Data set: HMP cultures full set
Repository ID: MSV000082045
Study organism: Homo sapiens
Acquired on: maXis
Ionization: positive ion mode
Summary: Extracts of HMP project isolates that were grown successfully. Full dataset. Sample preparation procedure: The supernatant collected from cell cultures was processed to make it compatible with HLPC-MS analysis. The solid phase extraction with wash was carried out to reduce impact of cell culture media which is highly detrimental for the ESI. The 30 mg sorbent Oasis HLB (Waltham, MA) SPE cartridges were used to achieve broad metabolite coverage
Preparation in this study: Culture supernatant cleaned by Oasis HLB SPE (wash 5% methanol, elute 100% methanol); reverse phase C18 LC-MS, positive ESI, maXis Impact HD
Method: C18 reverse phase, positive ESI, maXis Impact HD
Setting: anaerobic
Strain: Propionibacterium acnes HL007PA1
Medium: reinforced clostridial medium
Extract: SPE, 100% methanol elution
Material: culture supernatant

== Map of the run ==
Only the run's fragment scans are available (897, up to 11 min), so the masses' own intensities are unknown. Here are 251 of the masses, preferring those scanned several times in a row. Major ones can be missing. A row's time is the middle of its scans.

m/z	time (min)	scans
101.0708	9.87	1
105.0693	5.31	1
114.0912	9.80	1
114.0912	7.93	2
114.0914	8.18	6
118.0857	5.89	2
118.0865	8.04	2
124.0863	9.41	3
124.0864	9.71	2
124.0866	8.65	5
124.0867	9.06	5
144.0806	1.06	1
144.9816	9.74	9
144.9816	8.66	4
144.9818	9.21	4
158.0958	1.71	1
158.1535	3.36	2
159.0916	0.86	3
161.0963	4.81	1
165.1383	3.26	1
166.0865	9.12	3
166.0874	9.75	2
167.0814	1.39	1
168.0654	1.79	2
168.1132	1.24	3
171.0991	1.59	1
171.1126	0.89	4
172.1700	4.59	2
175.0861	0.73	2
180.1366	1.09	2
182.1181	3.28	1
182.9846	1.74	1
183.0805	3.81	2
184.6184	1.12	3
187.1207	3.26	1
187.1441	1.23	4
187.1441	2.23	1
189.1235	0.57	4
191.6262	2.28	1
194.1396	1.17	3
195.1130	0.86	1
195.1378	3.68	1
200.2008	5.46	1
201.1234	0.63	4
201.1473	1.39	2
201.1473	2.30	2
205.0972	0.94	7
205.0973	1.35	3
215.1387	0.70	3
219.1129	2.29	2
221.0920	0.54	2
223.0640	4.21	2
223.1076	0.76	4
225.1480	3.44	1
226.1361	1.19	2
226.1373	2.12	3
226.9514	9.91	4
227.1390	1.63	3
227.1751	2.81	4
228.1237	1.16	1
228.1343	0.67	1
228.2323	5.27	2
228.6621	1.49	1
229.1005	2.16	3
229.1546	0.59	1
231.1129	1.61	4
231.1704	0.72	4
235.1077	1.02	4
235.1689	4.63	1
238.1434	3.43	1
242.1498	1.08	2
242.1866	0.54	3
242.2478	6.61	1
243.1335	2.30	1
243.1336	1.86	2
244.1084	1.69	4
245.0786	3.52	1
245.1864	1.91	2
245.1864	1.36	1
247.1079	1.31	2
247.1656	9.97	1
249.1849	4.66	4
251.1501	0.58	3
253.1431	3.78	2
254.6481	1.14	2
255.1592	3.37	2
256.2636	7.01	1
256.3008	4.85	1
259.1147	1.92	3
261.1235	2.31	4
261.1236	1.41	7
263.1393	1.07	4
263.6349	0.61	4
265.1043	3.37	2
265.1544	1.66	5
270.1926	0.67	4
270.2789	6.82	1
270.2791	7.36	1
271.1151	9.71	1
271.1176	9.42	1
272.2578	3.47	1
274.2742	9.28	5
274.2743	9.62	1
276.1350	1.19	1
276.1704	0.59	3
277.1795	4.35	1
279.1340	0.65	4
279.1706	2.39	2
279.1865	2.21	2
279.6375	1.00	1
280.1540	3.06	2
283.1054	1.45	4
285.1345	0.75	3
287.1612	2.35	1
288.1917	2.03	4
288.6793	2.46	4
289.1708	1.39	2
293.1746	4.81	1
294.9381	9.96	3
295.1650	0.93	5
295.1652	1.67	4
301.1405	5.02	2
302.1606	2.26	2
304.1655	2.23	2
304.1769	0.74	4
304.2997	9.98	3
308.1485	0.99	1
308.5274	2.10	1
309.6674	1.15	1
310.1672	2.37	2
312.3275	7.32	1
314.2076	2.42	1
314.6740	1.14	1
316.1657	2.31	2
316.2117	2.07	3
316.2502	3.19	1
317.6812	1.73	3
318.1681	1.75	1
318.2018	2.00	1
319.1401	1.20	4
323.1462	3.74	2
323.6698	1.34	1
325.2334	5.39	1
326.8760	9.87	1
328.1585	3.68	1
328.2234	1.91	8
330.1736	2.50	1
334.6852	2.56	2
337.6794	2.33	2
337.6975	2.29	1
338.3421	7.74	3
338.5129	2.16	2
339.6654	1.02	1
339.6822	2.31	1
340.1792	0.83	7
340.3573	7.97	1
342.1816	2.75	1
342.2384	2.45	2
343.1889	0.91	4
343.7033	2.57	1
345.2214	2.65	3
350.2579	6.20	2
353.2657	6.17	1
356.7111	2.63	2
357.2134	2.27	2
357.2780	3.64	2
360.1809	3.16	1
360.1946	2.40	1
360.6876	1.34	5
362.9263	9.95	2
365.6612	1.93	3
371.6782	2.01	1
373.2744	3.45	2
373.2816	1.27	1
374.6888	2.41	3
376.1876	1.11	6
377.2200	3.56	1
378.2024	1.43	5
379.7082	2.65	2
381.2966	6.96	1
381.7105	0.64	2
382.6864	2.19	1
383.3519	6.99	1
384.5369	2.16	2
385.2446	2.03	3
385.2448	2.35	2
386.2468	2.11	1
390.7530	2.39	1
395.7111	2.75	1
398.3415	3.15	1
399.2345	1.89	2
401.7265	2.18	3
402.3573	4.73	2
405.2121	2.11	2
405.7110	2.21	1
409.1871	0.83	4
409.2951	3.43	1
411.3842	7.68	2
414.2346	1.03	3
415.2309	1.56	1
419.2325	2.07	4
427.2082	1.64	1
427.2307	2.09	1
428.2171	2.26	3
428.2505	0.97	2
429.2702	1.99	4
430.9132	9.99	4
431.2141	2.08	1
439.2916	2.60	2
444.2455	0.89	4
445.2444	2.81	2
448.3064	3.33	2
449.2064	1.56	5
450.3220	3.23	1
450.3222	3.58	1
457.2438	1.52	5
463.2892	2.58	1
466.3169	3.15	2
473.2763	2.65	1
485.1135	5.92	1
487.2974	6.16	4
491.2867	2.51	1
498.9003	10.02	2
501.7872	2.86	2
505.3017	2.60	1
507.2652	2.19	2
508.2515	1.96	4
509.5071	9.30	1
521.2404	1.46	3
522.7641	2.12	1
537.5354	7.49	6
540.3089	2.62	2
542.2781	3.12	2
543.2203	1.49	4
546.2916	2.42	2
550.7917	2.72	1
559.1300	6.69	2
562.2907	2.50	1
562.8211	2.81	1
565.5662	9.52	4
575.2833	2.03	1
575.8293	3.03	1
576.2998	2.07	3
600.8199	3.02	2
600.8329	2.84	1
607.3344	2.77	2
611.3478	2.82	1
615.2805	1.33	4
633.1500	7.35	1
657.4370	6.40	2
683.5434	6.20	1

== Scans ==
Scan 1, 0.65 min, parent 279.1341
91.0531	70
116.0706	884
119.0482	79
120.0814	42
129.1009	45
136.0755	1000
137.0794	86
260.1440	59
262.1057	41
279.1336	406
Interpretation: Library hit: tyrosyl-proline; C14H18N2O4; [M+H]+; NC(Cc1ccc(O)cc1)C(=O)N1CCCC1C(=O)O.
Peak assignments: 279.1336: C14H19N2O4+ (precursor); 262.1057: C14H16NO4+ loss of NH3; 136.0755: C8H10NO+ tyrosine immonium; 119.0482: C8H7O+ loss of C6H12N2O3; 116.0706: C5H10NO2+ loss of C9H9NO2; 91.0531: C7H7+ benzyl/tropylium

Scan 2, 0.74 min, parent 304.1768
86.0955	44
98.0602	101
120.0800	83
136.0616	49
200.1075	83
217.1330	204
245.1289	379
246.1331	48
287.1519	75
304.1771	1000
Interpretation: Likely N=C(N)NCCCC1NC(=O)C(Cc2ccccc2)NC1=O or a close isomer (C15H21N5O2, [M+H]+). Likely class: Carboxylic acids and derivatives.
Peak assignments: 304.1771: C15H22N5O2+ (precursor); 245.1289: C14H17N2O2+ loss of CH5N3; 217.1330: C13H17N2O+ loss of C2H5N3O; 200.1075: C13H14NO+ loss of C2H8N4O; 136.0616: C5H6N5+ loss of C10H16O2; 98.0602: C5H8NO+; 86.0955: C5H12N+

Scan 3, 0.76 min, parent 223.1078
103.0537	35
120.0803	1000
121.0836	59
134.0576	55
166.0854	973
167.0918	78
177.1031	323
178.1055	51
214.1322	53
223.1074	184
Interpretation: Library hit: Glycyl-L-phenylalanine; C11H14N2O3; [M+H]+; OC(=O)C(Cc1ccccc1)NC(=O)CN. Compound class: Organic acids and derivatives / Carboxylic acids and derivatives.
Peak assignments: 223.1074: C11H15N2O3+ (precursor); 177.1031: C10H13N2O+ loss of CH2O2; 166.0854: C9H12NO2+ loss of C2H3NO; 103.0537: C8H7+ loss of C3H8N2O3

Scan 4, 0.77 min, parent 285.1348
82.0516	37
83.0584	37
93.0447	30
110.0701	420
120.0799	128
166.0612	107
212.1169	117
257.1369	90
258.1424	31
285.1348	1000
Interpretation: Tentatively CYCLO(-HIS-PHE), O=C1NC(Cc2cnc[nH]2)C(=O)NC1Cc1ccccc1 or a related isomer (C15H16N4O2, [M+H]+). Likely class: Carboxylic acids and derivatives.
Peak assignments: 285.1348: C15H17N4O2+ (precursor); 257.1369: C14H17N4O+ loss of CO; 212.1169: C13H14N3+ loss of C2H3NO2; 166.0612: C7H8N3O2+ loss of C8H9N; 110.0701: C5H8N3+ loss of C10H9NO2; 93.0447: C5H5N2+ loss of C10H12N2O2

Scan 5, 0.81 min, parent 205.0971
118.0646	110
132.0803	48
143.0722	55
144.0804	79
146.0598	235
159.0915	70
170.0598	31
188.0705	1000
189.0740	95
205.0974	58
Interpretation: [M+H]+, C11H12N2O2, C(N)(Cc1c[nH]c2ccccc12)C(=O)O, Tryptophan [level 2] The isomer O=C(O)CNCc1c[nH]c2ccccc12 fits about as well. Class: Indoles and derivatives.
Peak assignments: 205.0974: C11H13N2O2+ (precursor); 188.0705: C11H10NO2+ loss of NH3; 170.0598: C11H8NO+ loss of H2O + NH3; 159.0915: C10H11N2+ loss of CH2O2; 146.0598: C9H8NO+ loss of C2H5NO; 144.0804: C10H10N+ loss of CH3NO2; 132.0803: C9H10N+ loss of C2H3NO2; 118.0646: C8H8N+ loss of C3H5NO2

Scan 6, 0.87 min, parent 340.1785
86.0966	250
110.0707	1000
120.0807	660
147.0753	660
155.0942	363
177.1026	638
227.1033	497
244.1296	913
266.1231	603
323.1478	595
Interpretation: Likely Alogliptin, Cn1c(=O)cc(N2CCCC(N)C2)n(Cc2ccccc2C#N)c1=O or a close isomer (C18H21N5O2, [M+H]+). A better scan would help confirm this.
Structure candidates for C18H21N5O2 [M+H]+, most likely first: Alogliptin, Cn1c(=O)cc(N2CCCC(N)C2)n(Cc2ccccc2C#N)c1=O 0.44; something else 0.56
Peak assignments: 323.1478: C18H19N4O2+ loss of NH3; 244.1296: C13H16N4O+•; 227.1033: C13H13N3O+•; 177.1026: C10H13N2O+ loss of C8H9N3O; 110.0707: C5H8N3+; 86.0966: C5H12N+

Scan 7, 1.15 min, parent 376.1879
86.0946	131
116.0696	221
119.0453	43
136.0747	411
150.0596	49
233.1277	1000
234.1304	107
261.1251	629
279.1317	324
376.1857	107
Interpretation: Likely Pro-Tyr-Pro, O=C(NC(Cc1ccc(O)cc1)C(=O)N1CCCC1C(=O)O)C1CCCN1 or a close isomer (C19H25N3O5, [M+H]+).
Peak assignments: 376.1857: C19H26N3O5+ (precursor); 279.1317: C14H19N2O4+ loss of C5H7NO; 261.1251: C17H15N3+•; 233.1277: C13H17N2O2+ loss of C6H9NO3; 136.0747: C8H10NO+; 119.0453: C3H7N2O3+; 116.0696: C5H10NO2+

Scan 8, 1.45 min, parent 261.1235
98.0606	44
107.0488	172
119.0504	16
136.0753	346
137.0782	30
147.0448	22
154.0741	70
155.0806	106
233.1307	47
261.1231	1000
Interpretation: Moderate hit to cyclo(tyrosyl-prolyl), N1=C(O)C2CCCN2C(=O)C1Cc1ccc(O)cc1; C14H16N2O3 as [M+H]+. The formula is firmer than the structure.
Peak assignments: 261.1231: C14H17N2O3+ (precursor); 155.0806: C7H11N2O2+ loss of C7H6O; 154.0741: C7H10N2O2+•; 147.0448: C9H7O2+ loss of C5H10N2O; 136.0753: C8H10NO+ loss of C6H7NO2; 107.0488: C7H7O+ loss of C7H10N2O2; 98.0606: C5H8NO+ loss of C9H9NO2

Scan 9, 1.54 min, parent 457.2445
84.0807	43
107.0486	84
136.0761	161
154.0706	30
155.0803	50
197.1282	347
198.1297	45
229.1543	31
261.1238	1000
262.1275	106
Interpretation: Tentatively Mabetailiamide, CC(C)C1NC(=O)C2CCCN2C(=O)C(Cc2ccc(O)cc2)NC(=O)C2CCCN2C1=O or a related isomer (C24H32N4O5, [M+H]+). Likely class: Carboxylic acids and derivatives.
Peak assignments: 261.1238: C14H17N2O3+ loss of C10H16N2O2; 197.1282: C10H17N2O2+; 155.0803: C7H11N2O2+; 136.0761: C8H10NO+; 107.0486: C7H7O+; 84.0807: C5H10N+

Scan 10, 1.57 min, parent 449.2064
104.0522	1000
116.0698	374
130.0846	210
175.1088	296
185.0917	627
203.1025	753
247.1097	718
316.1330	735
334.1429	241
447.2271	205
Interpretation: Likely CSCCC(NC(=O)C(NC(=O)C(N)C(C)O)C(C)O)C(=O)N1CCCC1C(=O)O or a close isomer (C18H32N4O7S, [M+H]+). Likely class: Carboxylic acids and derivatives.
Peak assignments: 334.1429: C13H24N3O5S+ loss of C5H9NO2; 247.1097: C10H19N2O3S+; 203.1025: C8H15N2O4+; 185.0917: C8H13N2O3+; 175.1088: C10H13N3+•; 116.0698: C5H10NO2+; 104.0522: C4H10NS+

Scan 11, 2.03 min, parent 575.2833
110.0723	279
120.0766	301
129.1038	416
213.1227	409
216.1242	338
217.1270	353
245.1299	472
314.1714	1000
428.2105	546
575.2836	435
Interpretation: Tentatively NC(=O)CCC(NC(=O)C1CCCN1C(=O)C1CCCN1C(=O)C(N)Cc1ccccc1)C(=O)NC(CO)C(=O)O or a related isomer (C27H38N6O8, [M+H]+). Likely class: Polypeptides. A better scan would help confirm this.
Peak assignments: 575.2836: C27H39N6O8+ (precursor); 428.2105: C18H30N5O7+ loss of C9H9NO; 314.1714: C14H24N3O5+; 245.1299: C19H17+; 216.1242: C11H14N5+; 213.1227: C10H17N2O3+

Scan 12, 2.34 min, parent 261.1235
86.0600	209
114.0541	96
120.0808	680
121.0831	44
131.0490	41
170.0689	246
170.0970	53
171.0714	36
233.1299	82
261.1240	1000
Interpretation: [M+H]+ of C14H16N2O3. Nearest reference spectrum cyclo(Phe-4-Hyp), C1C(O)CC2C(=O)NC(Cc3ccccc3)C(=O)N12; the fit is partial, so an isomer is as likely. Compound class: Carboxylic acids and derivatives.
Peak assignments: 261.1240: C14H17N2O3+ (precursor); 170.0689: C7H10N2O3+•; 131.0490: C9H7O+ loss of C5H10N2O2; 114.0541: C5H8NO2+ loss of C9H9NO

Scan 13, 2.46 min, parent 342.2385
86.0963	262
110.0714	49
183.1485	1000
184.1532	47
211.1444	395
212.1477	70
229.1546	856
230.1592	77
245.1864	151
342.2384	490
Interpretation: [M+H]+ of C17H31N3O4. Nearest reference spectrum diprotin A, CCC(C)C(N)C(=O)N1CCCC1C(=O)NC(C(=O)O)C(C)CC; the fit is partial, so an isomer is as likely.
Peak assignments: 342.2384: C17H32N3O4+ (precursor); 229.1546: C11H21N2O3+ loss of C6H11NO; 211.1444: C11H19N2O2+ loss of C6H13NO2; 183.1485: C10H19N2O+ loss of C7H13NO3; 86.0963: C5H12N+

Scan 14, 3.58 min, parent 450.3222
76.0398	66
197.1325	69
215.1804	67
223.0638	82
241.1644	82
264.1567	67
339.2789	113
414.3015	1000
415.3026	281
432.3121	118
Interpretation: Glycoursodeoxycholic acid, CC(CCC(=O)NCC(=O)O)C1CCC2C3C(O)CC4CC(O)CCC4(C)C3CCC12C or a close isomer (C26H43NO5, [M+H]+). Likely class: Steroids and steroid derivatives.
Structure candidates for C26H43NO5 [M+H]+, most likely first: Glycoursodeoxycholic acid, CC(CCC(=O)NCC(=O)O)C1CCC2C3C(O)CC4CC(O)CCC4(C)C3CCC12C 0.16; glycodeoxycholic acid, CC(CCC(=O)NCC(=O)O)C1CCC2C3CCC4CC(O)CCC4(C)C3CC(O)C12C 0.11; Glycohyodeoxycholic acid, CC(CCC(=O)NCC(=O)O)C1CCC2C3CC(O)C4CC(O)CCC4(C)C3CCC12C 0.11; something else 0.62
Peak assignments: 432.3121: C26H42NO4+ loss of H2O; 414.3015: C26H40NO3+ loss of 2 H2O; 264.1567: C15H22NO3+ loss of C11H22O2; 215.1804: C16H23+; 197.1325: C15H17+; 76.0398: C2H6NO2+

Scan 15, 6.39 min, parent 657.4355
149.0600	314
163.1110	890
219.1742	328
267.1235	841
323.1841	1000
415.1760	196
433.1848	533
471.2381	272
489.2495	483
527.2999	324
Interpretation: Tentatively CC(C)(C)c1cc(CCC(=O)OCC(CO)(CO)COC(=O)CCc2cc(C(C)(C)C)c(O)c(C(C)(C)C)c2)cc(C(C)(C)C)c1O (C39H60O8, [M+H]+). Likely class: Benzene and substituted derivatives.
Structure candidates for C39H60O8 [M+H]+, most likely first: CC(C)(C)c1cc(CCC(=O)OCC(CO)(CO)COC(=O)CCc2cc(C(C)(C)C)c(O)c(C(C)(C)C)c2)cc(C(C)(C)C)c1O 0.62; CC(C)(C)c1cc(CCC(=O)OCC(C)(COC(=O)CCc2cc(C(C)(C)C)c(O)c(C(C)(C)C)c2)C(O)O)cc(C(C)(C)C)c1O 0.07; something else 0.31
Peak assignments: 527.2999: C31H43O7+ loss of C8H18O; 489.2495: C27H37O8+ loss of C12H24; 471.2381: C27H35O7+ loss of C12H26O; 433.1848: C23H29O8+; 415.1760: C23H27O7+; 323.1841: C18H27O5+; 267.1235: C14H19O5+; 219.1742: C15H23O+; 163.1110: C11H15O+; 149.0600: C9H9O2+

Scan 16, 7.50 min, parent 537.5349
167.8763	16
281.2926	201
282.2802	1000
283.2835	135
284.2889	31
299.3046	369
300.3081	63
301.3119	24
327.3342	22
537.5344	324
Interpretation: Tentatively N-[2-(hexadecanoylamino)ethyl]hexadecanamide, CCCCCCCCCCCCCCCC(=O)NCCNC(=O)CCCCCCCCCCCCCCC or a related isomer (C34H68N2O2, [M+H]+). Likely class: Fatty Acyls.
Peak assignments: 537.5344: C34H69N2O2+ (precursor); 299.3046: C18H39N2O+; 282.2802: C18H36NO+; 281.2926: C18H37N2+

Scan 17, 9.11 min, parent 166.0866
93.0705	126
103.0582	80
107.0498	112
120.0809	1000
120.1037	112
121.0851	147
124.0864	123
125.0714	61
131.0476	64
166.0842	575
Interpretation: Tentative: Phenylalanine (C9H11NO2, [M+H]+), NC(Cc1ccccc1)C(=O)O, or a close isomer.
Peak assignments: 166.0842: C9H12NO2+ (precursor); 131.0476: C9H7O+ loss of H2O + NH3; 107.0498: C7H7O+ loss of C2H5NO; 93.0705: C7H9+ loss of C2H3NO2

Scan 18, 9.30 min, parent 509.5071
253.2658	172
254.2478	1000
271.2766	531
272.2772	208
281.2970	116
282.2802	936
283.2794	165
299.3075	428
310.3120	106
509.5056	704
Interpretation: Tentatively N-[2-(tetradecanoylamino)ethyl]hexadecanamide, CCCCCCCCCCCCCCCC(=O)NCCNC(=O)CCCCCCCCCCCCC or a related isomer (C32H64N2O2, [M+H]+). A better scan would help confirm this.
Peak assignments: 509.5056: C32H65N2O2+ (precursor); 282.2802: C18H36NO+; 254.2478: C16H32NO+

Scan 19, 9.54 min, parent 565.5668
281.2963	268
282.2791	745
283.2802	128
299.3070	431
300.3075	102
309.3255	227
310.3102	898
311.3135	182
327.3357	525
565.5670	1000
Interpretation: Likely N-[2-(hexadecanoylamino)ethyl]octadecanamide, CCCCCCCCCCCCCCCCCC(=O)NCCNC(=O)CCCCCCCCCCCCCCC or a close isomer (C36H72N2O2, [M+H]+). Likely class: Fatty Acyls.
Peak assignments: 565.5670: C36H73N2O2+ (precursor); 327.3357: C20H43N2O+; 310.3102: C20H40NO+; 309.3255: C20H41N2+; 299.3070: C18H39N2O+; 282.2791: C18H36NO+; 281.2963: C18H37N2+

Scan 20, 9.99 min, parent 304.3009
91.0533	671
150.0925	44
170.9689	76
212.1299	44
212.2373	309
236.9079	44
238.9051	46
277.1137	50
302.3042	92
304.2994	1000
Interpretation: Benzododecinium, CCCCCCCCCCCC[N+](C)(C)Cc1ccccc1 or a close isomer (C21H38N, [M]+).
Peak assignments: 304.2994: C21H38N+ (precursor); 212.2373: C14H30N+ loss of C7H8; 91.0533: C7H7+

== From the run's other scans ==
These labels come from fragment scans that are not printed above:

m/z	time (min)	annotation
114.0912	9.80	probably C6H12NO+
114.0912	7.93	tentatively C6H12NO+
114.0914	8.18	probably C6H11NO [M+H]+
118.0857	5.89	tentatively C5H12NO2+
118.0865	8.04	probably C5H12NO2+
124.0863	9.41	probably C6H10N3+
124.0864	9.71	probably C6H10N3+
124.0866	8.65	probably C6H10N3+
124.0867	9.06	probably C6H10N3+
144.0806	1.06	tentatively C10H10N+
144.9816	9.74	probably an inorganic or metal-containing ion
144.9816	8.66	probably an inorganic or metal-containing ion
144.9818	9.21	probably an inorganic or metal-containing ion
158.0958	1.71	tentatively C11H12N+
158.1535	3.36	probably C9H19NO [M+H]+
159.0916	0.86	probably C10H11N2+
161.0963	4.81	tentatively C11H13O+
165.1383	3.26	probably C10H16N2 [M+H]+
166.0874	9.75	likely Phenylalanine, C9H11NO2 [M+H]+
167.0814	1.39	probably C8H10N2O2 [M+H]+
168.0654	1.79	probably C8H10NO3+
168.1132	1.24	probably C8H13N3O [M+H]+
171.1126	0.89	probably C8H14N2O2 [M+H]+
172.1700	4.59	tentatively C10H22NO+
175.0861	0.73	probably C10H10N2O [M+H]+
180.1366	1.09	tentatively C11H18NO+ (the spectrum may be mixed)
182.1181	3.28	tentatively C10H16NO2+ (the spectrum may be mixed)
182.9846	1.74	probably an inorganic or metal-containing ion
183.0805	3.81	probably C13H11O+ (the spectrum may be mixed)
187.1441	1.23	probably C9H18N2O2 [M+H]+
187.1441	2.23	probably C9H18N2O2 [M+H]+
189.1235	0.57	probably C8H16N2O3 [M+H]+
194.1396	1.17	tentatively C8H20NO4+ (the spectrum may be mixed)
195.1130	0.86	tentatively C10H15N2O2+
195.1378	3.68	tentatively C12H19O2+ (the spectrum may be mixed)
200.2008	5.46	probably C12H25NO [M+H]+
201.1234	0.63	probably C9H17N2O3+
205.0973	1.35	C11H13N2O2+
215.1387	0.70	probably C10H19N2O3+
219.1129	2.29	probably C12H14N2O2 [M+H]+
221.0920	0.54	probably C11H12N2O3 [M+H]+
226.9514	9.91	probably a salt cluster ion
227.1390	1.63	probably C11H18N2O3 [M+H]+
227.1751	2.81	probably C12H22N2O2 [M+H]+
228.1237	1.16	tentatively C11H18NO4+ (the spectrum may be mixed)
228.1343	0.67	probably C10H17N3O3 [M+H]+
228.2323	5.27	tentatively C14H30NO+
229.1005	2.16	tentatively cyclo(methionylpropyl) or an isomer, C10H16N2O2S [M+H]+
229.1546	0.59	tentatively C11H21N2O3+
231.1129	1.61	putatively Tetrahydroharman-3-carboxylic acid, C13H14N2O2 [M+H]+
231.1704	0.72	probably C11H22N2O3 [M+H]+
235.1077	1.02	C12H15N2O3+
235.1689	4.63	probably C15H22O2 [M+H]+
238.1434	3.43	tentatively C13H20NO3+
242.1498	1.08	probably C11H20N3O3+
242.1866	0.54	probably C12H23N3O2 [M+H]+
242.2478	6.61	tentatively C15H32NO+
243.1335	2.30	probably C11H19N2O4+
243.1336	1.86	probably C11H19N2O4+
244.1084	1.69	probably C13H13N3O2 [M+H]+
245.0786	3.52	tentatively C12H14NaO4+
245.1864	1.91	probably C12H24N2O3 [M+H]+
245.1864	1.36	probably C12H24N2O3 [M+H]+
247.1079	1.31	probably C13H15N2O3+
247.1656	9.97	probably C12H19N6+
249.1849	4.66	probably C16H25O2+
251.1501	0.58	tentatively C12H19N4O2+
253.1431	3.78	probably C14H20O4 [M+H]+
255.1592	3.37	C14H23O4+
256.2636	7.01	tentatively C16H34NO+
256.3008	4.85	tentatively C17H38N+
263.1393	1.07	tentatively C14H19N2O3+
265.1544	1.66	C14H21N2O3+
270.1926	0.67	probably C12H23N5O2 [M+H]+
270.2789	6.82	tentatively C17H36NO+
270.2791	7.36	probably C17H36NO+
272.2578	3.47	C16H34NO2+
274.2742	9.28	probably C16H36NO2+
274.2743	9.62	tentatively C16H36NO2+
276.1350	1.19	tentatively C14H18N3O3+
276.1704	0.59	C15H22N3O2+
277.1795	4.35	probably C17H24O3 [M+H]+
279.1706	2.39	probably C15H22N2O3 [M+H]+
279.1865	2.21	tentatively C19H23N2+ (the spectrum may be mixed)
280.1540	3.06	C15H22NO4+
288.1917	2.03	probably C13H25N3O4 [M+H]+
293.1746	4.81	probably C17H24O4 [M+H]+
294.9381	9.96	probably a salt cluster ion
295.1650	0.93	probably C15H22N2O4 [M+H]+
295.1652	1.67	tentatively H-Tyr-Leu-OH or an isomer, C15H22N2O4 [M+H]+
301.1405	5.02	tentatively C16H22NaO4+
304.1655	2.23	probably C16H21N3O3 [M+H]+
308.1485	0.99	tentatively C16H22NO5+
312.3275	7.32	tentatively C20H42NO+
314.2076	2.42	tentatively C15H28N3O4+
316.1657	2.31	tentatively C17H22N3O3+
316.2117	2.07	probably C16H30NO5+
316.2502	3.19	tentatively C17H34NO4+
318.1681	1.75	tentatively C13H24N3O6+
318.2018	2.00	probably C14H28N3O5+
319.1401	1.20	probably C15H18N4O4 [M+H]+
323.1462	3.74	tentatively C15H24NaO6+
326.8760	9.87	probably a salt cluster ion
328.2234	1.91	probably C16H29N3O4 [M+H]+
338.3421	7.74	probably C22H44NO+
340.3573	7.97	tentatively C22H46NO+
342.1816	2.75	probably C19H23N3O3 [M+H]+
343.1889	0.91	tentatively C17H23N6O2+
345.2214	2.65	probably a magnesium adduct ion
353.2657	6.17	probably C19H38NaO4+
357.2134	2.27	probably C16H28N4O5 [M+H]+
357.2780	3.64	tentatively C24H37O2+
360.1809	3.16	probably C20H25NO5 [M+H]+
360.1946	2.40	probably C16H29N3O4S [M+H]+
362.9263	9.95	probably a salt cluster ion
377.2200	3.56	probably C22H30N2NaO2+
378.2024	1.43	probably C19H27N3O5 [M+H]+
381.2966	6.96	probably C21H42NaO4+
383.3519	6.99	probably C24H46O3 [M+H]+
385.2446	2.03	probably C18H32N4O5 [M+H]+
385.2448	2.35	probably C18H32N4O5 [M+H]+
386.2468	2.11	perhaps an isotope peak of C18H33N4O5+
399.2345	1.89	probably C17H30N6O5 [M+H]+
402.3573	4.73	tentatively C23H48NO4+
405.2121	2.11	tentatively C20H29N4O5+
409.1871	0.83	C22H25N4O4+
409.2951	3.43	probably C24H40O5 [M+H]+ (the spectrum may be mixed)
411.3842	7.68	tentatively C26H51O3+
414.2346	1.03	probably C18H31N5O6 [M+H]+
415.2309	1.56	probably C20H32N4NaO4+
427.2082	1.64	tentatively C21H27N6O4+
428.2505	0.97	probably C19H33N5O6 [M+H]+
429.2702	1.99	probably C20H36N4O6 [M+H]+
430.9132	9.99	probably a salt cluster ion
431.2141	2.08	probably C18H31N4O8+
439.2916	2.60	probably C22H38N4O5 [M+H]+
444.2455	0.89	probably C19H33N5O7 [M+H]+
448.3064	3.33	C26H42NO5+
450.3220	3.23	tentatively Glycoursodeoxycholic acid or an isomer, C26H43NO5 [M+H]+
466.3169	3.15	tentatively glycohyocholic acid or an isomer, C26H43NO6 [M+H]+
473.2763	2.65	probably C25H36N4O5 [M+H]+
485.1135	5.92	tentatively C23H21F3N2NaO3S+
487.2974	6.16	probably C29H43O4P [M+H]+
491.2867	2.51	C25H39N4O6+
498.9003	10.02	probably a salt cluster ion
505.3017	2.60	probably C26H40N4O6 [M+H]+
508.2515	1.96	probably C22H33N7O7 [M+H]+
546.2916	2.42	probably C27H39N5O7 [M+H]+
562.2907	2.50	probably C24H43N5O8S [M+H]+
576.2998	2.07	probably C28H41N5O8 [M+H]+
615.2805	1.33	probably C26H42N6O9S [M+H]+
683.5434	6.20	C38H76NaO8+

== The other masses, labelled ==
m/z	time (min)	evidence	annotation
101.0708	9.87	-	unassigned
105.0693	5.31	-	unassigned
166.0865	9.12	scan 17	tentatively Phenylalanine or an isomer, C9H11NO2 [M+H]+
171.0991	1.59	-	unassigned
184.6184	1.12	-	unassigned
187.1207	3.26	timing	probably [M+Na]+ of the molecule that gives 165.1383 (C10H16N2)
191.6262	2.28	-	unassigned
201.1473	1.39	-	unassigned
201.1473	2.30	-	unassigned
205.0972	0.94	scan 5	putatively Tryptophan or an isomer, C11H12N2O2 [M+H]+
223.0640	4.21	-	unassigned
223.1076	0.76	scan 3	putatively Glycyl-L-phenylalanine, C11H14N2O3 [M+H]+
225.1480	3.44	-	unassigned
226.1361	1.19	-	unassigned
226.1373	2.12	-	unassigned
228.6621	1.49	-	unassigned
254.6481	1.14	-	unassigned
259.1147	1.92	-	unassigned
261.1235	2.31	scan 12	tentatively cyclo(Phe-4-Hyp) or an isomer, C14H16N2O3 [M+H]+
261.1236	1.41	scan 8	tentatively cyclo(tyrosyl-prolyl) or an isomer, C14H16N2O3 [M+H]+
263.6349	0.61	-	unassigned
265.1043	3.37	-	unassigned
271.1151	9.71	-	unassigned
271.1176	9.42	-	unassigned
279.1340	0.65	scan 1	putatively tyrosyl-proline, C14H18N2O4 [M+H]+
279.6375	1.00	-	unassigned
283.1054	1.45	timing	probably [M+Na]+ of the molecule that gives 261.1236 (tentatively cyclo(tyrosyl-prolyl) or an isomer)
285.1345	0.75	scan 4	tentatively CYCLO(-HIS-PHE) or an isomer, C15H16N4O2 [M+H]+
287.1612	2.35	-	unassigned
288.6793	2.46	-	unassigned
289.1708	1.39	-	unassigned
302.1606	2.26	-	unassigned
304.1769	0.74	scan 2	likely N=C(N)NCCCC1NC(=O)C(Cc2ccccc2)NC1=O or an isomer, C15H21N5O2 [M+H]+
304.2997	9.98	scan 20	Benzododecinium or an isomer, C21H38N [M]+, usually a lab contaminant
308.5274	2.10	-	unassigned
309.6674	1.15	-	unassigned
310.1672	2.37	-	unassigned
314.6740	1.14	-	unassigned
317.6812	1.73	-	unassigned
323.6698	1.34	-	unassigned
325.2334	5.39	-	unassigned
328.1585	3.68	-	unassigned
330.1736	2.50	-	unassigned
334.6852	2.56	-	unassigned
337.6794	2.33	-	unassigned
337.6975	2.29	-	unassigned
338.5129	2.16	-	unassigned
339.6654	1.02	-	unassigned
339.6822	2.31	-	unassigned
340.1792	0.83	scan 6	likely Alogliptin or an isomer, C18H21N5O2 [M+H]+
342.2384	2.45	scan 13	tentatively diprotin A or an isomer, C17H31N3O4 [M+H]+
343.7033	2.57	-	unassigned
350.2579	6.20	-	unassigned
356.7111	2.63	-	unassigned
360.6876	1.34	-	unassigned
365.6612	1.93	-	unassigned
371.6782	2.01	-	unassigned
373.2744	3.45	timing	probably [M+H-2H2O]+ of the molecule that gives 409.2951 (C24H40O5)
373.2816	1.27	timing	probably [2M+H]+ of the molecule that gives 187.1441 (C9H18N2O2)
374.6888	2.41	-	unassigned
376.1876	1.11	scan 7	likely Pro-Tyr-Pro or an isomer, C19H25N3O5 [M+H]+
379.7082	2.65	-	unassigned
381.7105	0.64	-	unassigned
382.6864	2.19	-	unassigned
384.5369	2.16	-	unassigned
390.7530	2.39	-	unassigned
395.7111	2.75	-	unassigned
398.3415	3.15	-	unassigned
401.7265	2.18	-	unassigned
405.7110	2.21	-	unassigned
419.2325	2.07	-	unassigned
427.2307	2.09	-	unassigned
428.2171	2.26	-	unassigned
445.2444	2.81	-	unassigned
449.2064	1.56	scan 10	likely CSCCC(NC(=O)C(NC(=O)C(N)C(C)O)C(C)O)C(=O)N1CCCC1C(=O)O or an isomer, C18H32N4O7S [M+H]+
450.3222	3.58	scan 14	Glycoursodeoxycholic acid or an isomer, C26H43NO5 [M+H]+
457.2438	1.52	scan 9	tentatively Mabetailiamide or an isomer, C24H32N4O5 [M+H]+
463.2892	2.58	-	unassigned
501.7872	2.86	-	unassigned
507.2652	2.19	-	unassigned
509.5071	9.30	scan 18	tentatively N-[2-(tetradecanoylamino)ethyl]hexadecanamide or an isomer, C32H64N2O2 [M+H]+, usually a lab contaminant
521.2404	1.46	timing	probably [2M+H]+ of the molecule that gives 261.1236 (tentatively cyclo(tyrosyl-prolyl) or an isomer)
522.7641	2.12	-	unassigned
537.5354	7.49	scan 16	tentatively N-[2-(hexadecanoylamino)ethyl]hexadecanamide or an isomer, C34H68N2O2 [M+H]+, usually a lab contaminant
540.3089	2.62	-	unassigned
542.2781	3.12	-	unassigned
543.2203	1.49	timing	probably [2M+Na]+ of the molecule that gives 261.1236 (tentatively cyclo(tyrosyl-prolyl) or an isomer)
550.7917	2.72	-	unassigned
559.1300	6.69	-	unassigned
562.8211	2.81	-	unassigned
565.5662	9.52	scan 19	likely N-[2-(hexadecanoylamino)ethyl]octadecanamide or an isomer, C36H72N2O2 [M+H]+, usually a lab contaminant
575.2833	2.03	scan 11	tentatively NC(=O)CCC(NC(=O)C1CCCN1C(=O)C1CCCN1C(=O)C(N)Cc1ccccc1)C(=O)NC(CO)C(=O)O or an isomer, C27H38N6O8 [M+H]+
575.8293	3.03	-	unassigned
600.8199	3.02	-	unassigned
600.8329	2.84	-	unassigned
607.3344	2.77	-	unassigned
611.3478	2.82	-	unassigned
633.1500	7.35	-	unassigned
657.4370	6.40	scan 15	tentatively CC(C)(C)c1cc(CCC(=O)OCC(CO)(CO)COC(=O)CCc2cc(C(C)(C)C)c(O)c(C(C)(C)C)c2)cc(C(C)(C)C)c1O, C39H60O8 [M+H]+, usually a lab contaminant

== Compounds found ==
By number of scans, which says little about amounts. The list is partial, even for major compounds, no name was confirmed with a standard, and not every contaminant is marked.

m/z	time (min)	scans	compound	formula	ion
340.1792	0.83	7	likely Alogliptin or an isomer	C18H21N5O2	[M+H]+
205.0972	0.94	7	putatively Tryptophan or an isomer	C11H12N2O2	[M+H]+
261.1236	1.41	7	tentatively cyclo(tyrosyl-prolyl) or an isomer	C14H16N2O3	[M+H]+
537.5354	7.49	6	tentatively N-[2-(hexadecanoylamino)ethyl]hexadecanamide or an isomer, usually a lab contaminant	C34H68N2O2	[M+H]+
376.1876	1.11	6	likely Pro-Tyr-Pro or an isomer	C19H25N3O5	[M+H]+
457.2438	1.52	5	tentatively Mabetailiamide or an isomer	C24H32N4O5	[M+H]+
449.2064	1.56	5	likely CSCCC(NC(=O)C(NC(=O)C(N)C(C)O)C(C)O)C(=O)N1CCCC1C(=O)O or an isomer	C18H32N4O7S	[M+H]+
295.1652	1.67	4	tentatively H-Tyr-Leu-OH or an isomer	C15H22N2O4	[M+H]+
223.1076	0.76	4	putatively Glycyl-L-phenylalanine	C11H14N2O3	[M+H]+
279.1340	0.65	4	putatively tyrosyl-proline	C14H18N2O4	[M+H]+
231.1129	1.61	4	putatively Tetrahydroharman-3-carboxylic acid	C13H14N2O2	[M+H]+
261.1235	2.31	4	tentatively cyclo(Phe-4-Hyp) or an isomer	C14H16N2O3	[M+H]+
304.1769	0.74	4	likely N=C(N)NCCCC1NC(=O)C(Cc2ccccc2)NC1=O or an isomer	C15H21N5O2	[M+H]+
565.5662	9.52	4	likely N-[2-(hexadecanoylamino)ethyl]octadecanamide or an isomer, usually a lab contaminant	C36H72N2O2	[M+H]+
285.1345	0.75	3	tentatively CYCLO(-HIS-PHE) or an isomer	C15H16N4O2	[M+H]+
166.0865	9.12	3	tentatively Phenylalanine or an isomer	C9H11NO2	[M+H]+
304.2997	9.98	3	Benzododecinium or an isomer, usually a lab contaminant	C21H38N	[M]+
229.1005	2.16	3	tentatively cyclo(methionylpropyl) or an isomer	C10H16N2O2S	[M+H]+
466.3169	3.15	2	tentatively glycohyocholic acid or an isomer	C26H43NO6	[M+H]+
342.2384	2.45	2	tentatively diprotin A or an isomer	C17H31N3O4	[M+H]+
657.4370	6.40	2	tentatively CC(C)(C)c1cc(CCC(=O)OCC(CO)(CO)COC(=O)CCc2cc(C(C)(C)C)c(O)c(C(C)(C)C)c2)cc(C(C)(C)C)c1O, usually a lab contaminant	C39H60O8	[M+H]+
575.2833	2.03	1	tentatively NC(=O)CCC(NC(=O)C1CCCN1C(=O)C1CCCN1C(=O)C(N)Cc1ccccc1)C(=O)NC(CO)C(=O)O or an isomer	C27H38N6O8	[M+H]+
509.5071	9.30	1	tentatively N-[2-(tetradecanoylamino)ethyl]hexadecanamide or an isomer, usually a lab contaminant	C32H64N2O2	[M+H]+
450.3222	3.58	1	Glycoursodeoxycholic acid or an isomer	C26H43NO5	[M+H]+